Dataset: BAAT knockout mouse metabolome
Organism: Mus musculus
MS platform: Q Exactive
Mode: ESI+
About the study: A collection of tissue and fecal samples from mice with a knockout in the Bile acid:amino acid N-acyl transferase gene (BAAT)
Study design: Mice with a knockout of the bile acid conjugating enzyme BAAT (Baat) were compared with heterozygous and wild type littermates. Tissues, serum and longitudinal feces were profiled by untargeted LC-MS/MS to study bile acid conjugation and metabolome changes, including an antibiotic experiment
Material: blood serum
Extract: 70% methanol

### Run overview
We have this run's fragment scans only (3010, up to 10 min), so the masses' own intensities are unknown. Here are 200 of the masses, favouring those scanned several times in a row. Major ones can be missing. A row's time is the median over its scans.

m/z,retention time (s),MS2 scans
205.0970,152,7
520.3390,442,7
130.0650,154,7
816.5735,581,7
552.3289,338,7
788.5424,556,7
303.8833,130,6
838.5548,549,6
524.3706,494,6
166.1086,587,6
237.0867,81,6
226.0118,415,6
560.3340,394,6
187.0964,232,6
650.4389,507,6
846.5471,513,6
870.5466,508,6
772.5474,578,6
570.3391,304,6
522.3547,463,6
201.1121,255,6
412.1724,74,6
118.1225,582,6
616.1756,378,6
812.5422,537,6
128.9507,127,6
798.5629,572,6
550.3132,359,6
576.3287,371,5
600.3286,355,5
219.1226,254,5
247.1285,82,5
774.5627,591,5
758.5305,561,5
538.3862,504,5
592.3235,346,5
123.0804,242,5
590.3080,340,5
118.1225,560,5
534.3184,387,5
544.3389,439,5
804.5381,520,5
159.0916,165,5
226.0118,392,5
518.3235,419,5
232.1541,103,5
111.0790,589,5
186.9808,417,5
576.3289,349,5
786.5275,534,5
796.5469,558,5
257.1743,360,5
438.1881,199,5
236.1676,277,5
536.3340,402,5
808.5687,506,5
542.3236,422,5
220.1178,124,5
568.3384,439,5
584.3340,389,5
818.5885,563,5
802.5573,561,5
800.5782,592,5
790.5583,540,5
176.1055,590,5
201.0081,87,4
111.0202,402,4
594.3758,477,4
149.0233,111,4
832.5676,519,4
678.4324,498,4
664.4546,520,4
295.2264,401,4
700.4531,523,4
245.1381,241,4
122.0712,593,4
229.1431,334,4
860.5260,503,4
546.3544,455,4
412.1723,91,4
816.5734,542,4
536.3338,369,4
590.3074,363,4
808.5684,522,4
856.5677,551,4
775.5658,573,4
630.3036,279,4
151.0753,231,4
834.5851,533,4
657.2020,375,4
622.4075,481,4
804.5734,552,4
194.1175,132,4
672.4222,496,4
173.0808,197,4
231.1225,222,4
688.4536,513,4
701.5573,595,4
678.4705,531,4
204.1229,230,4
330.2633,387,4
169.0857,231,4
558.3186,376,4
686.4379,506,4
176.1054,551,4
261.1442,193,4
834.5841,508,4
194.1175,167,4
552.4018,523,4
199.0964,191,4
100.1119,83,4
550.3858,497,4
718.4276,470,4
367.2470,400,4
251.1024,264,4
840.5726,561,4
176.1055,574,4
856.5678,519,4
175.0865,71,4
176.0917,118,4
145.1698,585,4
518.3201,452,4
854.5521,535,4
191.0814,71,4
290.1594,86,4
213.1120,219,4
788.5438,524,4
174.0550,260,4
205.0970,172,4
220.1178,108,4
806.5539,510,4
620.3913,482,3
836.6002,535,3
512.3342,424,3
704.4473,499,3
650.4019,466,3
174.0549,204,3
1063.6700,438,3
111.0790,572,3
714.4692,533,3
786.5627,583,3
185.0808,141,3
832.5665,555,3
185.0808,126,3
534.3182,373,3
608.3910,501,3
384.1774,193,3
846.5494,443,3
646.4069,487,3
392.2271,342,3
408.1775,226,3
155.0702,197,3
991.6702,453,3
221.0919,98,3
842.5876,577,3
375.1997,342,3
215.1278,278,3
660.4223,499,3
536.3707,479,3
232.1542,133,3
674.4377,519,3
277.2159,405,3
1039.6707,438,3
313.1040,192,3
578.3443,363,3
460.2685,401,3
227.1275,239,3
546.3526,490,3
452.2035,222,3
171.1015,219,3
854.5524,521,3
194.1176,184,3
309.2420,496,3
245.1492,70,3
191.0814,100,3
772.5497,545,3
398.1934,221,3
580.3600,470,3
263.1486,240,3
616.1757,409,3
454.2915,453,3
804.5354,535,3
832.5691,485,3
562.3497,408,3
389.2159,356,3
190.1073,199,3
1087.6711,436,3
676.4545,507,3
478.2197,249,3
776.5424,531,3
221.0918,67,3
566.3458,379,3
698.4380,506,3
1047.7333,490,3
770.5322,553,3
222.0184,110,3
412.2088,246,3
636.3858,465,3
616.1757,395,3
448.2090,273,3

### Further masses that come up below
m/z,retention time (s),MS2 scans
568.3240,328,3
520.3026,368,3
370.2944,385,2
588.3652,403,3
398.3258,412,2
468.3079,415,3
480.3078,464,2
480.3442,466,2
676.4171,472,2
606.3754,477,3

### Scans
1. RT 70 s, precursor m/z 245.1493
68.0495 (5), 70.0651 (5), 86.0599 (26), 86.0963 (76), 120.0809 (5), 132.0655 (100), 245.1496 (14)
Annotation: [M+H]+ of C11H20N2O4; probably CC(C)CC(N)C(=O)N1CC(O)CC1C(=O)O or a near isomer. Class: Carboxylic acids and derivatives.
Assigned peaks:
- 245.1496 C11H21N2O4+ (precursor)
- 132.0655 C5H10NO3+
- 120.0809 C8H10N+
- 86.0963 C5H12N+
- 86.0599 C4H8NO+
- 70.0651 C4H8N+
- 68.0495 C4H6N+

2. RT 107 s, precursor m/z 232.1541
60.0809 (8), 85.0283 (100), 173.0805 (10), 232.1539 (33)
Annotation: [M]+ of CAR 4:0, C11H22NO4; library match, given at the level the spectrum supports. Branching and the place of the chain on the backbone are not determined.
Assigned peaks:
- 232.1539 C11H22NO4+ (precursor)
- 173.0805 C8H13O4+ (C3H9N lost)
- 85.0283 C4H5O2+
- 60.0809 C3H10N+

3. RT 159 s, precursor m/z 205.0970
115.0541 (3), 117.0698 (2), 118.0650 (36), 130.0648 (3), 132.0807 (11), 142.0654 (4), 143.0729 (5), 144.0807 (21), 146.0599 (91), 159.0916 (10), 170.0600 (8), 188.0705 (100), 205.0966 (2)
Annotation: Putatively Tryptophan (C11H12N2O2, [M+H]+): NC(Cc1c[nH]c2ccccc12)C(=O)O.
Assigned peaks:
- 205.0966 C11H13N2O2+ (precursor)
- 188.0705 C11H10NO2+ (NH3 lost)
- 170.0600 C11H8NO+ (H2O + NH3 lost)
- 159.0916 C10H11N2+ tryptophan immonium
- 146.0599 C9H8NO+ (C2H5NO lost)
- 144.0807 C10H10N+ (CH3NO2 lost)
- 142.0654 C10H8N+ (CH5NO2 lost)
- 132.0807 C9H10N+ (C2H3NO2 lost)
- 130.0648 C9H8N+ indolylmethyl (quinolinium)
- 118.0650 C8H8N+ (C3H5NO2 lost)
- 117.0698 C9H9+ (C2H4N2O2 lost)
- 115.0541 C9H7+ (C2H6N2O2 lost)

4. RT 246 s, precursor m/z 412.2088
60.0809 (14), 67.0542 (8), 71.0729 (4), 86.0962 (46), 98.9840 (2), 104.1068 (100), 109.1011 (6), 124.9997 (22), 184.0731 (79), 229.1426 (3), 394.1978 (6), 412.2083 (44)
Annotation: Tentatively the lipid LPC 9:1;O (C17H34NO8P, [M+H]+).
Assigned peaks:
- 412.2083 C17H35NO8P+ (precursor)
- 394.1978 C17H33NO7P+ (H2O lost)
- 124.9997 C2H6O4P+
- 109.1011 C8H13+
- 104.1068 C5H14NO+
- 86.0962 C5H12N+
- 67.0542 C5H7+
- 60.0809 C3H10N+

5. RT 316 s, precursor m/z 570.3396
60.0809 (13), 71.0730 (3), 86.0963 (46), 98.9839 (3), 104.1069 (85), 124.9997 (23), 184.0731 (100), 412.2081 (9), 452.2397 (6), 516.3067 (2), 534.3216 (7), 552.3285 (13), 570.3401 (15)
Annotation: Tentatively the lipid LPC 18:1;O3 (C26H52NO10P, [M+H]+).
Assigned peaks:
- 570.3401 C26H53NO10P+ (precursor)
- 552.3285 C26H51NO9P+ (H2O lost)
- 452.2397 C20H39NO8P+
- 412.2081 C17H35NO8P+
- 124.9997 C2H6O4P+
- 104.1069 C5H14NO+
- 86.0963 C5H12N+
- 60.0809 C3H10N+

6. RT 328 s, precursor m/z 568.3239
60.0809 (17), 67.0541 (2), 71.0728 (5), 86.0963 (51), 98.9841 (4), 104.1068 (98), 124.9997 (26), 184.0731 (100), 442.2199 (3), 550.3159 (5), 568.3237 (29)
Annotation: Tentatively the lipid PC 18:1;O2 (C26H50NO10P, [M+H]+).
Assigned peaks:
- 568.3237 C26H51NO10P+ (precursor)
- 124.9997 C2H6O4P+
- 104.1068 C5H14NO+
- 86.0963 C5H12N+
- 60.0809 C3H10N+

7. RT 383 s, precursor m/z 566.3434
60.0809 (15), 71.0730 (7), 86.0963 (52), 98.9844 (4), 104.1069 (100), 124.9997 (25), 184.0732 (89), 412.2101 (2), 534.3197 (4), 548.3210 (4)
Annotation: Tentatively the lipid PC 19:1;O (C27H52NO9P, [M+H]+).
Assigned peaks:
- 534.3197 C26H49NO8P+ (CH4O lost)
- 124.9997 C2H6O4P+
- 104.1069 C5H14NO+
- 98.9844 H4O4P+
- 86.0963 C5H12N+
- 60.0809 C3H10N+

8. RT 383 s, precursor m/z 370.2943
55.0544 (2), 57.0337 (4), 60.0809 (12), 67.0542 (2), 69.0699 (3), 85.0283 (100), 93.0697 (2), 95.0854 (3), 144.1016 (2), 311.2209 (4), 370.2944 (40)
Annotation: CAR 14:1, C21H39NO4, [M+H]+; acylcarnitine by its class-specific fragments.
Assigned peaks:
- 370.2944 C21H40NO4+ (precursor)
- 85.0283 C4H5O2+
- 60.0809 C3H10N+

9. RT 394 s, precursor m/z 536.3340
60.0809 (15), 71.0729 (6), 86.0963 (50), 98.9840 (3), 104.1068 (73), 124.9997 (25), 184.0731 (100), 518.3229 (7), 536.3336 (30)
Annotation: Tentatively the lipid LPC 18:2;O (C26H50NO8P, [M+H]+).
Assigned peaks:
- 536.3336 C26H51NO8P+ (precursor)
- 518.3229 C26H49NO7P+ (H2O lost)
- 124.9997 C2H6O4P+
- 104.1068 C5H14NO+
- 86.0963 C5H12N+
- 60.0809 C3H10N+

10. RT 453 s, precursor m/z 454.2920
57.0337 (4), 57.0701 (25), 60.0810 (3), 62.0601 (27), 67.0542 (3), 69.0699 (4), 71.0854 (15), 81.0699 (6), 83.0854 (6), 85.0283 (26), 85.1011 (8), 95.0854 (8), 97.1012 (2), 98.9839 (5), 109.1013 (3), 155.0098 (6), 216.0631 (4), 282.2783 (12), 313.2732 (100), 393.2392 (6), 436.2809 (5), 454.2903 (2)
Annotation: Fragments are those of a lysophosphatidylethanolamine. Mass fits LPE 16:0, C21H44NO7P, as [M+H]+. Branching and the place of the chain on the backbone are not determined.
Assigned peaks:
- 454.2903 C21H45NO7P+ (precursor)
- 436.2809 C21H43NO6P+ (H2O lost)
- 393.2392 C19H38O6P+ (C2H7NO lost)
- 313.2732 C19H37O3+
- 282.2783 C18H36NO+
- 155.0098 C3H8O5P+
- 98.9839 H4O4P+
- 95.0854 C7H11+
- 85.1011 C6H13+
- 85.0283 C4H5O2+
- 83.0854 C6H11+
- 81.0699 C6H9+
- 71.0854 C5H11+
- 69.0699 C5H9+
- 62.0601 C2H8NO+
- 57.0701 C4H9+

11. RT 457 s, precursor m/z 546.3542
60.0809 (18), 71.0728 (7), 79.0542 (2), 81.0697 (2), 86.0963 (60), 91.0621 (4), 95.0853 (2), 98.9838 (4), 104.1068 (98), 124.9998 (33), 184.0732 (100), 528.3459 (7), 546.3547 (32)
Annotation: LPC 20:3, C28H52NO7P, [M+H]+; lysophosphatidylcholine by its class-specific fragments. The chain is known only by its carbons and double bonds.
Assigned peaks:
- 546.3547 C28H53NO7P+ (precursor)
- 528.3459 C28H51NO6P+ (H2O lost)
- 124.9998 C2H6O4P+
- 104.1068 C5H14NO+
- 86.0963 C5H12N+
- 60.0809 C3H10N+

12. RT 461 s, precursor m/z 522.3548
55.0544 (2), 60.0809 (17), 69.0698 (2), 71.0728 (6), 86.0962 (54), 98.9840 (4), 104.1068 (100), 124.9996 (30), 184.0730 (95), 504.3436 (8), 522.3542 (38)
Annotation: Lipid: LPC 18:1 (C26H52NO7P, [M+H]+).
Assigned peaks:
- 522.3542 C26H53NO7P+ (precursor)
- 504.3436 C26H51NO6P+ (H2O lost)
- 124.9996 C2H6O4P+
- 104.1068 C5H14NO+
- 86.0962 C5H12N+
- 60.0809 C3H10N+

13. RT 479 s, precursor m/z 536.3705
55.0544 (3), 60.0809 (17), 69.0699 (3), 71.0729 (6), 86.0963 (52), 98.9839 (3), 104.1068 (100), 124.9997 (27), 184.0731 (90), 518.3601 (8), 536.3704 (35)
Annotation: Fragments are those of a lysophosphatidylcholine. Mass fits LPC 19:1, C27H54NO7P, as [M+H]+.
Assigned peaks:
- 536.3704 C27H55NO7P+ (precursor)
- 518.3601 C27H53NO6P+ (H2O lost)
- 124.9997 C2H6O4P+
- 104.1068 C5H14NO+
- 86.0963 C5H12N+
- 60.0809 C3H10N+

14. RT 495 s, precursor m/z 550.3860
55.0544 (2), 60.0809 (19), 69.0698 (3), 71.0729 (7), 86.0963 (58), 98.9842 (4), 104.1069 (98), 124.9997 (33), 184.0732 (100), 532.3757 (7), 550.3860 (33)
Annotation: LPC 20:1, C28H56NO7P, [M+H]+; lysophosphatidylcholine by its class-specific fragments.
Assigned peaks:
- 550.3860 C28H57NO7P+ (precursor)
- 532.3757 C28H55NO6P+ (H2O lost)
- 124.9997 C2H6O4P+
- 104.1069 C5H14NO+
- 86.0963 C5H12N+
- 60.0809 C3H10N+

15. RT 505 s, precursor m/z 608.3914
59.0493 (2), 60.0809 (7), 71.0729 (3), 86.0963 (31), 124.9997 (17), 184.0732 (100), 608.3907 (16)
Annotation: Tentatively the lipid PC 22:1;O (C30H58NO9P, [M+H]+).
Assigned peaks:
- 608.3907 C30H59NO9P+ (precursor)
- 124.9997 C2H6O4P+
- 86.0963 C5H12N+
- 60.0809 C3H10N+

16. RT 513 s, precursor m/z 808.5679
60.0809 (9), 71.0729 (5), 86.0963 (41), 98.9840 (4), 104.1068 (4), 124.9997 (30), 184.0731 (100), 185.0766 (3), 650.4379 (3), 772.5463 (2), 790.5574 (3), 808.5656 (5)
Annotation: Tentatively CCCCCCCCCCCCCCCC(=O)OCC(COP(=O)([O-])OCC[N+](C)(C)C)OC(=O)CCCCCCCC1OOC(CCCCCCCC)O1 or a related isomer (C42H82NO11P, [M+H]+). Class: Glycerophospholipids.
Candidates for C42H82NO11P [M+H]+, with the chance of each:
- 0.33 CCCCCCCCCCCCCCCC(=O)OCC(COP(=O)([O-])OCC[N+](C)(C)C)OC(=O)CCCCCCCC1OOC(CCCCCCCC)O1
- 0.67 something else
Assigned peaks:
- 808.5656 C42H83NO11P+ (precursor)
- 124.9997 C2H6O4P+
- 98.9840 H4O4P+
- 86.0963 C5H12N+
- 60.0809 C3H10N+

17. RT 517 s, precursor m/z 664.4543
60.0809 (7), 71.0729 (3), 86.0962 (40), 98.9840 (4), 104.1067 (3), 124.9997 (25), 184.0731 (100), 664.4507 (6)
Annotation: Probably PC 26:1;O, C34H66NO9P, as [M+H]+.
Assigned peaks:
- 664.4507 C34H67NO9P+ (precursor)
- 124.9997 C2H6O4P+
- 86.0962 C5H12N+
- 60.0809 C3H10N+

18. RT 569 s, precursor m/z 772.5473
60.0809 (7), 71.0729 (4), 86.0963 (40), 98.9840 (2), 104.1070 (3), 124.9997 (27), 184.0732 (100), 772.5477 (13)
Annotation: Probably PC 34:3;O, C42H78NO9P, as [M+H]+.
Assigned peaks:
- 772.5477 C42H79NO9P+ (precursor)
- 124.9997 C2H6O4P+
- 86.0963 C5H12N+
- 60.0809 C3H10N+

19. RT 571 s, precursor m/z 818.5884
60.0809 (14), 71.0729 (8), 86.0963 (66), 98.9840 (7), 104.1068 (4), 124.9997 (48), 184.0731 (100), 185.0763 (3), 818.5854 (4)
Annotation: Tentatively the lipid PC 36:2;O2 (C44H84NO10P, [M+H]+).
Assigned peaks:
- 818.5854 C44H85NO10P+ (precursor)
- 124.9997 C2H6O4P+
- 104.1068 C5H14NO+
- 98.9840 H4O4P+
- 86.0963 C5H12N+
- 60.0809 C3H10N+

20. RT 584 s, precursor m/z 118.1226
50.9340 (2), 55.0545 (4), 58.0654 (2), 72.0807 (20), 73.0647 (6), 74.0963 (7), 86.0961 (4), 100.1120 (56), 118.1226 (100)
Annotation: N,N-Diethylethanolamine, CCN(CC)CCO; C6H15NO, [M+H]+. No standard was run. Class: Organonitrogen compounds.
Candidates for C6H15NO [M+H]+, with the chance of each:
- 0.96 N,N-Diethylethanolamine, CCN(CC)CCO
- 0.04 something else
Assigned peaks:
- 118.1226 C6H16NO+ (precursor)
- 100.1120 C6H14N+ (H2O lost)
- 86.0961 C5H12N+ (CH4O lost)
- 74.0963 C4H12N+ (C2H4O lost)
- 73.0647 C4H9O+ (C2H7N lost)
- 72.0807 C4H10N+ (C2H6O lost)
- 58.0654 C3H8N+ (C3H8O lost)
- 55.0545 C4H7+

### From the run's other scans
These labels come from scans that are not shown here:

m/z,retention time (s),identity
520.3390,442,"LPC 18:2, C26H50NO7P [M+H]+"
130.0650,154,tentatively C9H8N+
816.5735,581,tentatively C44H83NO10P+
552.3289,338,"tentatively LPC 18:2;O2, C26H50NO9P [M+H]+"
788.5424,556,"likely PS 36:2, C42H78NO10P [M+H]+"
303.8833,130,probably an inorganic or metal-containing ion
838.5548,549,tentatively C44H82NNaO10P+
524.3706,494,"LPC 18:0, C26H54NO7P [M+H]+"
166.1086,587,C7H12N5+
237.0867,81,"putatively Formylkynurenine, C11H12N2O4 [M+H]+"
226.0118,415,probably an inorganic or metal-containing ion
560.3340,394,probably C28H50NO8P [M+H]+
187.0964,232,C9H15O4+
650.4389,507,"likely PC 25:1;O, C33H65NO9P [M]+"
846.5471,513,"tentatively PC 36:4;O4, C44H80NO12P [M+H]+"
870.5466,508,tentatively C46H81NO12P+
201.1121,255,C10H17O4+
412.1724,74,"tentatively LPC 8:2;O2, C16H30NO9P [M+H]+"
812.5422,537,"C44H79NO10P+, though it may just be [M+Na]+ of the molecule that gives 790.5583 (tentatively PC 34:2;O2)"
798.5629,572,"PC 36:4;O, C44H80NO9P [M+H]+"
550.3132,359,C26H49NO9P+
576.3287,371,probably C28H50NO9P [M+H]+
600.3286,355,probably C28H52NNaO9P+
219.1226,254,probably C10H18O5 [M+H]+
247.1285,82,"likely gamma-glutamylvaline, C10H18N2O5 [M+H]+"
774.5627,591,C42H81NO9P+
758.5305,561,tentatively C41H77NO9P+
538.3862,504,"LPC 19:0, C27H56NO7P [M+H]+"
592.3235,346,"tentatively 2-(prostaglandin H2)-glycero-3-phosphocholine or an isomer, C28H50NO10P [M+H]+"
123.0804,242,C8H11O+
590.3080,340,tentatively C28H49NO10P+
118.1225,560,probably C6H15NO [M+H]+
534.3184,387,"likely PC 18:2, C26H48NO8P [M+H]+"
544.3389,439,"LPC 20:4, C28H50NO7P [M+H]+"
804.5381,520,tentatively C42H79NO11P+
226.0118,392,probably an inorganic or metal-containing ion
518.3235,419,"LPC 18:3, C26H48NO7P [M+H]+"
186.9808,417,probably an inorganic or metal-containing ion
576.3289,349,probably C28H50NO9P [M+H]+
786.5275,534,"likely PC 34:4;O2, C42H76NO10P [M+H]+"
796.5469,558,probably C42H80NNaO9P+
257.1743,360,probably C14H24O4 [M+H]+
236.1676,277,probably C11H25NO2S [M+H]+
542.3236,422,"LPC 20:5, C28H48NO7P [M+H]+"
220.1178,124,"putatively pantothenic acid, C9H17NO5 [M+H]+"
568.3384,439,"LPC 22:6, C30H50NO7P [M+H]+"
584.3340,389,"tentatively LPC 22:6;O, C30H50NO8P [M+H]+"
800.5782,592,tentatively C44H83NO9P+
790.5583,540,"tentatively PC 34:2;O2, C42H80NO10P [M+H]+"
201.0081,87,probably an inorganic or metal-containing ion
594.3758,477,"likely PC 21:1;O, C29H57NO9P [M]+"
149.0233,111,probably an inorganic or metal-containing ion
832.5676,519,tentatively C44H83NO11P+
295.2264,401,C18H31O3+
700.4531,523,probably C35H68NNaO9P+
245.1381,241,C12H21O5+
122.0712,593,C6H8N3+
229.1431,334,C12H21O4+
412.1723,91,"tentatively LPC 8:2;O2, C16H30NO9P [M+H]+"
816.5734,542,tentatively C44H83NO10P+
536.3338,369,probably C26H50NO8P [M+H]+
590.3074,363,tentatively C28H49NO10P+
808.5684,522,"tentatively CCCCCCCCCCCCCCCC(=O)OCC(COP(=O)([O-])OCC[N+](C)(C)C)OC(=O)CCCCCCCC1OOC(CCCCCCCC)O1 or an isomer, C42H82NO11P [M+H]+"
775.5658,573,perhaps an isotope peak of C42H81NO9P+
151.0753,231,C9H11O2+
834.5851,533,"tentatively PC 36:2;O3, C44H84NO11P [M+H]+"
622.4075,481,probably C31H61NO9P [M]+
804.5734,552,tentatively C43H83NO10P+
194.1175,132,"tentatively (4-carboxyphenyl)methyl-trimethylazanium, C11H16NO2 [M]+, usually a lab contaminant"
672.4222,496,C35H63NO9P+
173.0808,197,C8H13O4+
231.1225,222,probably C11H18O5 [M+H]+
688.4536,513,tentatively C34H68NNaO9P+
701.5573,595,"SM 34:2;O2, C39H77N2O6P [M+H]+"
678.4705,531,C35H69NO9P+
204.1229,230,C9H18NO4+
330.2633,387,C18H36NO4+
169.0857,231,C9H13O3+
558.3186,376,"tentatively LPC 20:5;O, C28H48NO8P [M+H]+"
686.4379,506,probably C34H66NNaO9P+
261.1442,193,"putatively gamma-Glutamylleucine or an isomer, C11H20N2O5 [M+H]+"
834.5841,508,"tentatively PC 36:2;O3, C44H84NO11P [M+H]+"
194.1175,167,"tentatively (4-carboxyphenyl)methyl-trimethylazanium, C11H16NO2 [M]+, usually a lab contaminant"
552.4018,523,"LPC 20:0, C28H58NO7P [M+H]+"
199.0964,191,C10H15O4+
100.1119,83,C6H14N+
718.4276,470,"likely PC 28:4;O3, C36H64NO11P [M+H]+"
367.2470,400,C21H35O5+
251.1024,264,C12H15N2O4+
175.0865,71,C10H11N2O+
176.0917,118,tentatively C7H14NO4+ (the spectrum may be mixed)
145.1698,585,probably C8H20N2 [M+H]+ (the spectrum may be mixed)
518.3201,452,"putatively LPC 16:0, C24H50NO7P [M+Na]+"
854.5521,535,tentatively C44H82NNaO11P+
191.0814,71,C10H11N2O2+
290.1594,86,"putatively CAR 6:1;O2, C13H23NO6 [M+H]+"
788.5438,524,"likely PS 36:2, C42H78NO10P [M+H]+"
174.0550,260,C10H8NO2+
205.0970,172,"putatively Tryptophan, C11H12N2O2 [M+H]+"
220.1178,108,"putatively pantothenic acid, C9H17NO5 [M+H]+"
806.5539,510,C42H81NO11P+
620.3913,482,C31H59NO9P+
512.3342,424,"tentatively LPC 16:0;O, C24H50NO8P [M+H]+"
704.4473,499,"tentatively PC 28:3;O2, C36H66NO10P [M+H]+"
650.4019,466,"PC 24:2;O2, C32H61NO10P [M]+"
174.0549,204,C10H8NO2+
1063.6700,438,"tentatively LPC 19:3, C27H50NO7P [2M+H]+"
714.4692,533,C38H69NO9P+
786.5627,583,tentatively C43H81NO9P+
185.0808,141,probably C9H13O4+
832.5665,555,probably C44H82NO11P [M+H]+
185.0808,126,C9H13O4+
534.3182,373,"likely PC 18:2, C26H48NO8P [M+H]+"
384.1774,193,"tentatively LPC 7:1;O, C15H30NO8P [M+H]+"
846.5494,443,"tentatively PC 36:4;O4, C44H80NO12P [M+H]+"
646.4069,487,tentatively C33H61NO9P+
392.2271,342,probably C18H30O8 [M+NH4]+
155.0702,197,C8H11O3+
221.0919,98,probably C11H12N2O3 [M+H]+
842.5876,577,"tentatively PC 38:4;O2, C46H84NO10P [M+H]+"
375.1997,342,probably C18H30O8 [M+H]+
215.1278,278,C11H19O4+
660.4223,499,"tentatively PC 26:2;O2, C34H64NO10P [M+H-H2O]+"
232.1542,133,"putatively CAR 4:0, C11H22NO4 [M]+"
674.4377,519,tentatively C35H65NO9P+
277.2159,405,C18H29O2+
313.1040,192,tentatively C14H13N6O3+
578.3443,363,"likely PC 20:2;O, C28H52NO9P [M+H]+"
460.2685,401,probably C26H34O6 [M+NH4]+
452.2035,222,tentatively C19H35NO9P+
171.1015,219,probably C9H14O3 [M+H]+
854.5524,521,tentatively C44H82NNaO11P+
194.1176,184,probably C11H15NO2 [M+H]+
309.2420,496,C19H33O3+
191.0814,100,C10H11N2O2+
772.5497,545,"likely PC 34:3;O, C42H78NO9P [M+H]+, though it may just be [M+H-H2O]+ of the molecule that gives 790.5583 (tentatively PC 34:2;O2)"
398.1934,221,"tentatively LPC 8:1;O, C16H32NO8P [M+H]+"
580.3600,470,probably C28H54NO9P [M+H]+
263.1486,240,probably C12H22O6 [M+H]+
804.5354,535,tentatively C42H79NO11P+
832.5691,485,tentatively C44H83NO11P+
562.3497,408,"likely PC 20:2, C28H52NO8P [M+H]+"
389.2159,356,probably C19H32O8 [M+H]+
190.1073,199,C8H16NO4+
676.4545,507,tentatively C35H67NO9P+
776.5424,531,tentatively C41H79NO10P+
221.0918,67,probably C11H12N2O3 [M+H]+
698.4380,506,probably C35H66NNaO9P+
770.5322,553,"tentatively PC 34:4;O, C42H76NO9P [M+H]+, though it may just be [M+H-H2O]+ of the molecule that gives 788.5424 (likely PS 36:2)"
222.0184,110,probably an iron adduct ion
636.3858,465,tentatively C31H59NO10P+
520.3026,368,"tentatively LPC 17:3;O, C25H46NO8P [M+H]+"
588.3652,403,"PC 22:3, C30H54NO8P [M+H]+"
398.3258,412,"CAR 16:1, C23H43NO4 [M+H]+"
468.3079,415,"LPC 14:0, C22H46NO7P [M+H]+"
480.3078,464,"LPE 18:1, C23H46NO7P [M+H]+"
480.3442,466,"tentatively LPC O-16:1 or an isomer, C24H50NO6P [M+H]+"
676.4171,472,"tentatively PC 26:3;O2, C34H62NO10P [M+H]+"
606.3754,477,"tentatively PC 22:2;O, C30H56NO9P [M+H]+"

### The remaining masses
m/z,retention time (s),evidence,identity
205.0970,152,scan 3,"putatively Tryptophan, C11H12N2O2 [M+H]+"
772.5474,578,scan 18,"likely PC 34:3;O, C42H78NO9P [M+H]+"
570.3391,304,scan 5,"tentatively LPC 18:1;O3, C26H52NO10P [M+H]+"
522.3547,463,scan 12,"LPC 18:1, C26H52NO7P [M+H]+"
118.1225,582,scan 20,"N,N-Diethylethanolamine, C6H15NO [M+H]+, usually a lab contaminant"
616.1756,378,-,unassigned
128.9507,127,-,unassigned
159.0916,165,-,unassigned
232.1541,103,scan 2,"putatively CAR 4:0, C11H22NO4 [M]+"
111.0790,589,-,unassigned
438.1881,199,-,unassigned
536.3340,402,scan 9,"tentatively LPC 18:2;O, C26H50NO8P [M+H]+"
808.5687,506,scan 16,"tentatively CCCCCCCCCCCCCCCC(=O)OCC(COP(=O)([O-])OCC[N+](C)(C)C)OC(=O)CCCCCCCC1OOC(CCCCCCCC)O1 or an isomer, C42H82NO11P [M+H]+"
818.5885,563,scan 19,"tentatively PC 36:2;O2, C44H84NO10P [M+H]+"
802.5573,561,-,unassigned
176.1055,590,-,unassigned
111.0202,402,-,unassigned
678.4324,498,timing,probably [M+H]+ of the molecule that gives 660.4223 (tentatively PC 26:2;O2)
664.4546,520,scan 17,"likely PC 26:1;O, C34H66NO9P [M+H]+"
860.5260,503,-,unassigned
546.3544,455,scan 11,"LPC 20:3, C28H52NO7P [M+H]+"
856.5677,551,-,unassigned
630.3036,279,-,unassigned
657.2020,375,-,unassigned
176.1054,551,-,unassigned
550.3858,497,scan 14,"LPC 20:1, C28H56NO7P [M+H]+"
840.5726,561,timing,probably [M+Na]+ of the molecule that gives 818.5885 (tentatively PC 36:2;O2)
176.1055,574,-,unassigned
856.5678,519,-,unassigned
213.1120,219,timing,probably [M+H-H2O]+ of the molecule that gives 231.1225 (C11H18O5)
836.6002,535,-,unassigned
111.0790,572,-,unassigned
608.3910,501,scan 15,"tentatively PC 22:1;O, C30H58NO9P [M+H]+"
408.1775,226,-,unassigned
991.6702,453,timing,probably [2M+H]+ of the molecule that gives 518.3201 (putatively LPC 16:0)
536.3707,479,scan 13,"LPC 19:1, C27H54NO7P [M+H]+"
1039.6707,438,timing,probably [2M+H]+ of the molecule that gives 520.3390 (LPC 18:2)
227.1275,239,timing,probably [M+H-2H2O]+ of the molecule that gives 263.1486 (C12H22O6)
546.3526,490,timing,probably [M+Na]+ of the molecule that gives 524.3706 (LPC 18:0)
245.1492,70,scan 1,"likely CC(C)CC(N)C(=O)N1CC(O)CC1C(=O)O or an isomer, C11H20N2O4 [M+H]+"
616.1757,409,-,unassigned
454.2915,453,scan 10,"LPE 16:0, C21H44NO7P [M+H]+"
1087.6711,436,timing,probably [2M+H]+ of the molecule that gives 544.3389 (LPC 20:4)
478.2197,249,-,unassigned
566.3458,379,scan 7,"tentatively PC 19:1;O, C27H52NO9P [M+H]+"
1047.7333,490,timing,probably [2M+H]+ of the molecule that gives 524.3706 (LPC 18:0)
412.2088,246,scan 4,"tentatively LPC 9:1;O, C17H34NO8P [M+H]+"
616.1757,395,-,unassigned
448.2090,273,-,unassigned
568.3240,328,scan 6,"tentatively PC 18:1;O2, C26H50NO10P [M+H]+"
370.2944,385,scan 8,"CAR 14:1, C21H39NO4 [M+H]+"

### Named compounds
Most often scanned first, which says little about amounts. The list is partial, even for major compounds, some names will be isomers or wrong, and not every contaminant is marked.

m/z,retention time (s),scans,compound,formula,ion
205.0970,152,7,putatively Tryptophan,C11H12N2O2,[M+H]+
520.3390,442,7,LPC 18:2,C26H50NO7P,[M+H]+
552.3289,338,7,tentatively LPC 18:2;O2,C26H50NO9P,[M+H]+
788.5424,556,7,likely PS 36:2,C42H78NO10P,[M+H]+
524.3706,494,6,LPC 18:0,C26H54NO7P,[M+H]+
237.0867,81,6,putatively Formylkynurenine,C11H12N2O4,[M+H]+
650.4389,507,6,likely PC 25:1;O,C33H65NO9P,[M]+
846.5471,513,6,tentatively PC 36:4;O4,C44H80NO12P,[M+H]+
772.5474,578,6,likely PC 34:3;O,C42H78NO9P,[M+H]+
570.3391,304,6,tentatively LPC 18:1;O3,C26H52NO10P,[M+H]+
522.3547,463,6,LPC 18:1,C26H52NO7P,[M+H]+
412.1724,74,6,tentatively LPC 8:2;O2,C16H30NO9P,[M+H]+
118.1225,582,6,"N,N-Diethylethanolamine, usually a lab contaminant",C6H15NO,[M+H]+
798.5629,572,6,PC 36:4;O,C44H80NO9P,[M+H]+
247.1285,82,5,likely gamma-glutamylvaline,C10H18N2O5,[M+H]+
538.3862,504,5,LPC 19:0,C27H56NO7P,[M+H]+
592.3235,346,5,tentatively 2-(prostaglandin H2)-glycero-3-phosphocholine or an isomer,C28H50NO10P,[M+H]+
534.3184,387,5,likely PC 18:2,C26H48NO8P,[M+H]+
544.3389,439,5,LPC 20:4,C28H50NO7P,[M+H]+
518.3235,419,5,LPC 18:3,C26H48NO7P,[M+H]+
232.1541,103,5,putatively CAR 4:0,C11H22NO4,[M]+
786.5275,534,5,likely PC 34:4;O2,C42H76NO10P,[M+H]+
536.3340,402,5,tentatively LPC 18:2;O,C26H50NO8P,[M+H]+
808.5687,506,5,tentatively CCCCCCCCCCCCCCCC(=O)OCC(COP(=O)([O-])OCC[N+](C)(C)C)OC(=O)CCCCCCCC1OOC(CCCCCCCC)O1 or an isomer,C42H82NO11P,[M+H]+
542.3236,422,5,LPC 20:5,C28H48NO7P,[M+H]+
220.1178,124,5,putatively pantothenic acid,C9H17NO5,[M+H]+
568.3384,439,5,LPC 22:6,C30H50NO7P,[M+H]+
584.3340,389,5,tentatively LPC 22:6;O,C30H50NO8P,[M+H]+
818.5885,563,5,tentatively PC 36:2;O2,C44H84NO10P,[M+H]+
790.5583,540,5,tentatively PC 34:2;O2,C42H80NO10P,[M+H]+
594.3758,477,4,likely PC 21:1;O,C29H57NO9P,[M]+
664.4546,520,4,likely PC 26:1;O,C34H66NO9P,[M+H]+
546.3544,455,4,LPC 20:3,C28H52NO7P,[M+H]+
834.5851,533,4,tentatively PC 36:2;O3,C44H84NO11P,[M+H]+
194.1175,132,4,"tentatively (4-carboxyphenyl)methyl-trimethylazanium, usually a lab contaminant",C11H16NO2,[M]+
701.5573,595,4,SM 34:2;O2,C39H77N2O6P,[M+H]+
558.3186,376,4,tentatively LPC 20:5;O,C28H48NO8P,[M+H]+
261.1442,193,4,putatively gamma-Glutamylleucine or an isomer,C11H20N2O5,[M+H]+
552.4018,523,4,LPC 20:0,C28H58NO7P,[M+H]+
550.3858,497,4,LPC 20:1,C28H56NO7P,[M+H]+
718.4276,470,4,likely PC 28:4;O3,C36H64NO11P,[M+H]+
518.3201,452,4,putatively LPC 16:0,C24H50NO7P,[M+Na]+
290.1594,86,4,putatively CAR 6:1;O2,C13H23NO6,[M+H]+
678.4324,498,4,tentatively PC 26:2;O2,C34H64NO10P,probably [M+H]+
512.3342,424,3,tentatively LPC 16:0;O,C24H50NO8P,[M+H]+
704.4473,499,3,tentatively PC 28:3;O2,C36H66NO10P,[M+H]+
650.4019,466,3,PC 24:2;O2,C32H61NO10P,[M]+
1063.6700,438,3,tentatively LPC 19:3,C27H50NO7P,[2M+H]+
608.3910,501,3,tentatively PC 22:1;O,C30H58NO9P,[M+H]+
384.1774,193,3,tentatively LPC 7:1;O,C15H30NO8P,[M+H]+
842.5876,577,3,tentatively PC 38:4;O2,C46H84NO10P,[M+H]+
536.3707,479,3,LPC 19:1,C27H54NO7P,[M+H]+
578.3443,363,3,likely PC 20:2;O,C28H52NO9P,[M+H]+
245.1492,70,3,likely CC(C)CC(N)C(=O)N1CC(O)CC1C(=O)O or an isomer,C11H20N2O4,[M+H]+
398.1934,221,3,tentatively LPC 8:1;O,C16H32NO8P,[M+H]+
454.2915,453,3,LPE 16:0,C21H44NO7P,[M+H]+
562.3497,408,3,likely PC 20:2,C28H52NO8P,[M+H]+
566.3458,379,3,tentatively PC 19:1;O,C27H52NO9P,[M+H]+
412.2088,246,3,tentatively LPC 9:1;O,C17H34NO8P,[M+H]+
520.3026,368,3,tentatively LPC 17:3;O,C25H46NO8P,[M+H]+
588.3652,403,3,PC 22:3,C30H54NO8P,[M+H]+
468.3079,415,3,LPC 14:0,C22H46NO7P,[M+H]+
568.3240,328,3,tentatively PC 18:1;O2,C26H50NO10P,[M+H]+
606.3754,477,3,tentatively PC 22:2;O,C30H56NO9P,[M+H]+
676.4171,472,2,tentatively PC 26:3;O2,C34H62NO10P,[M+H]+
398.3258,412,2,CAR 16:1,C23H43NO4,[M+H]+
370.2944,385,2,CAR 14:1,C21H39NO4,[M+H]+
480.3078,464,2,LPE 18:1,C23H46NO7P,[M+H]+
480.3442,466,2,tentatively LPC O-16:1 or an isomer,C24H50NO6P,[M+H]+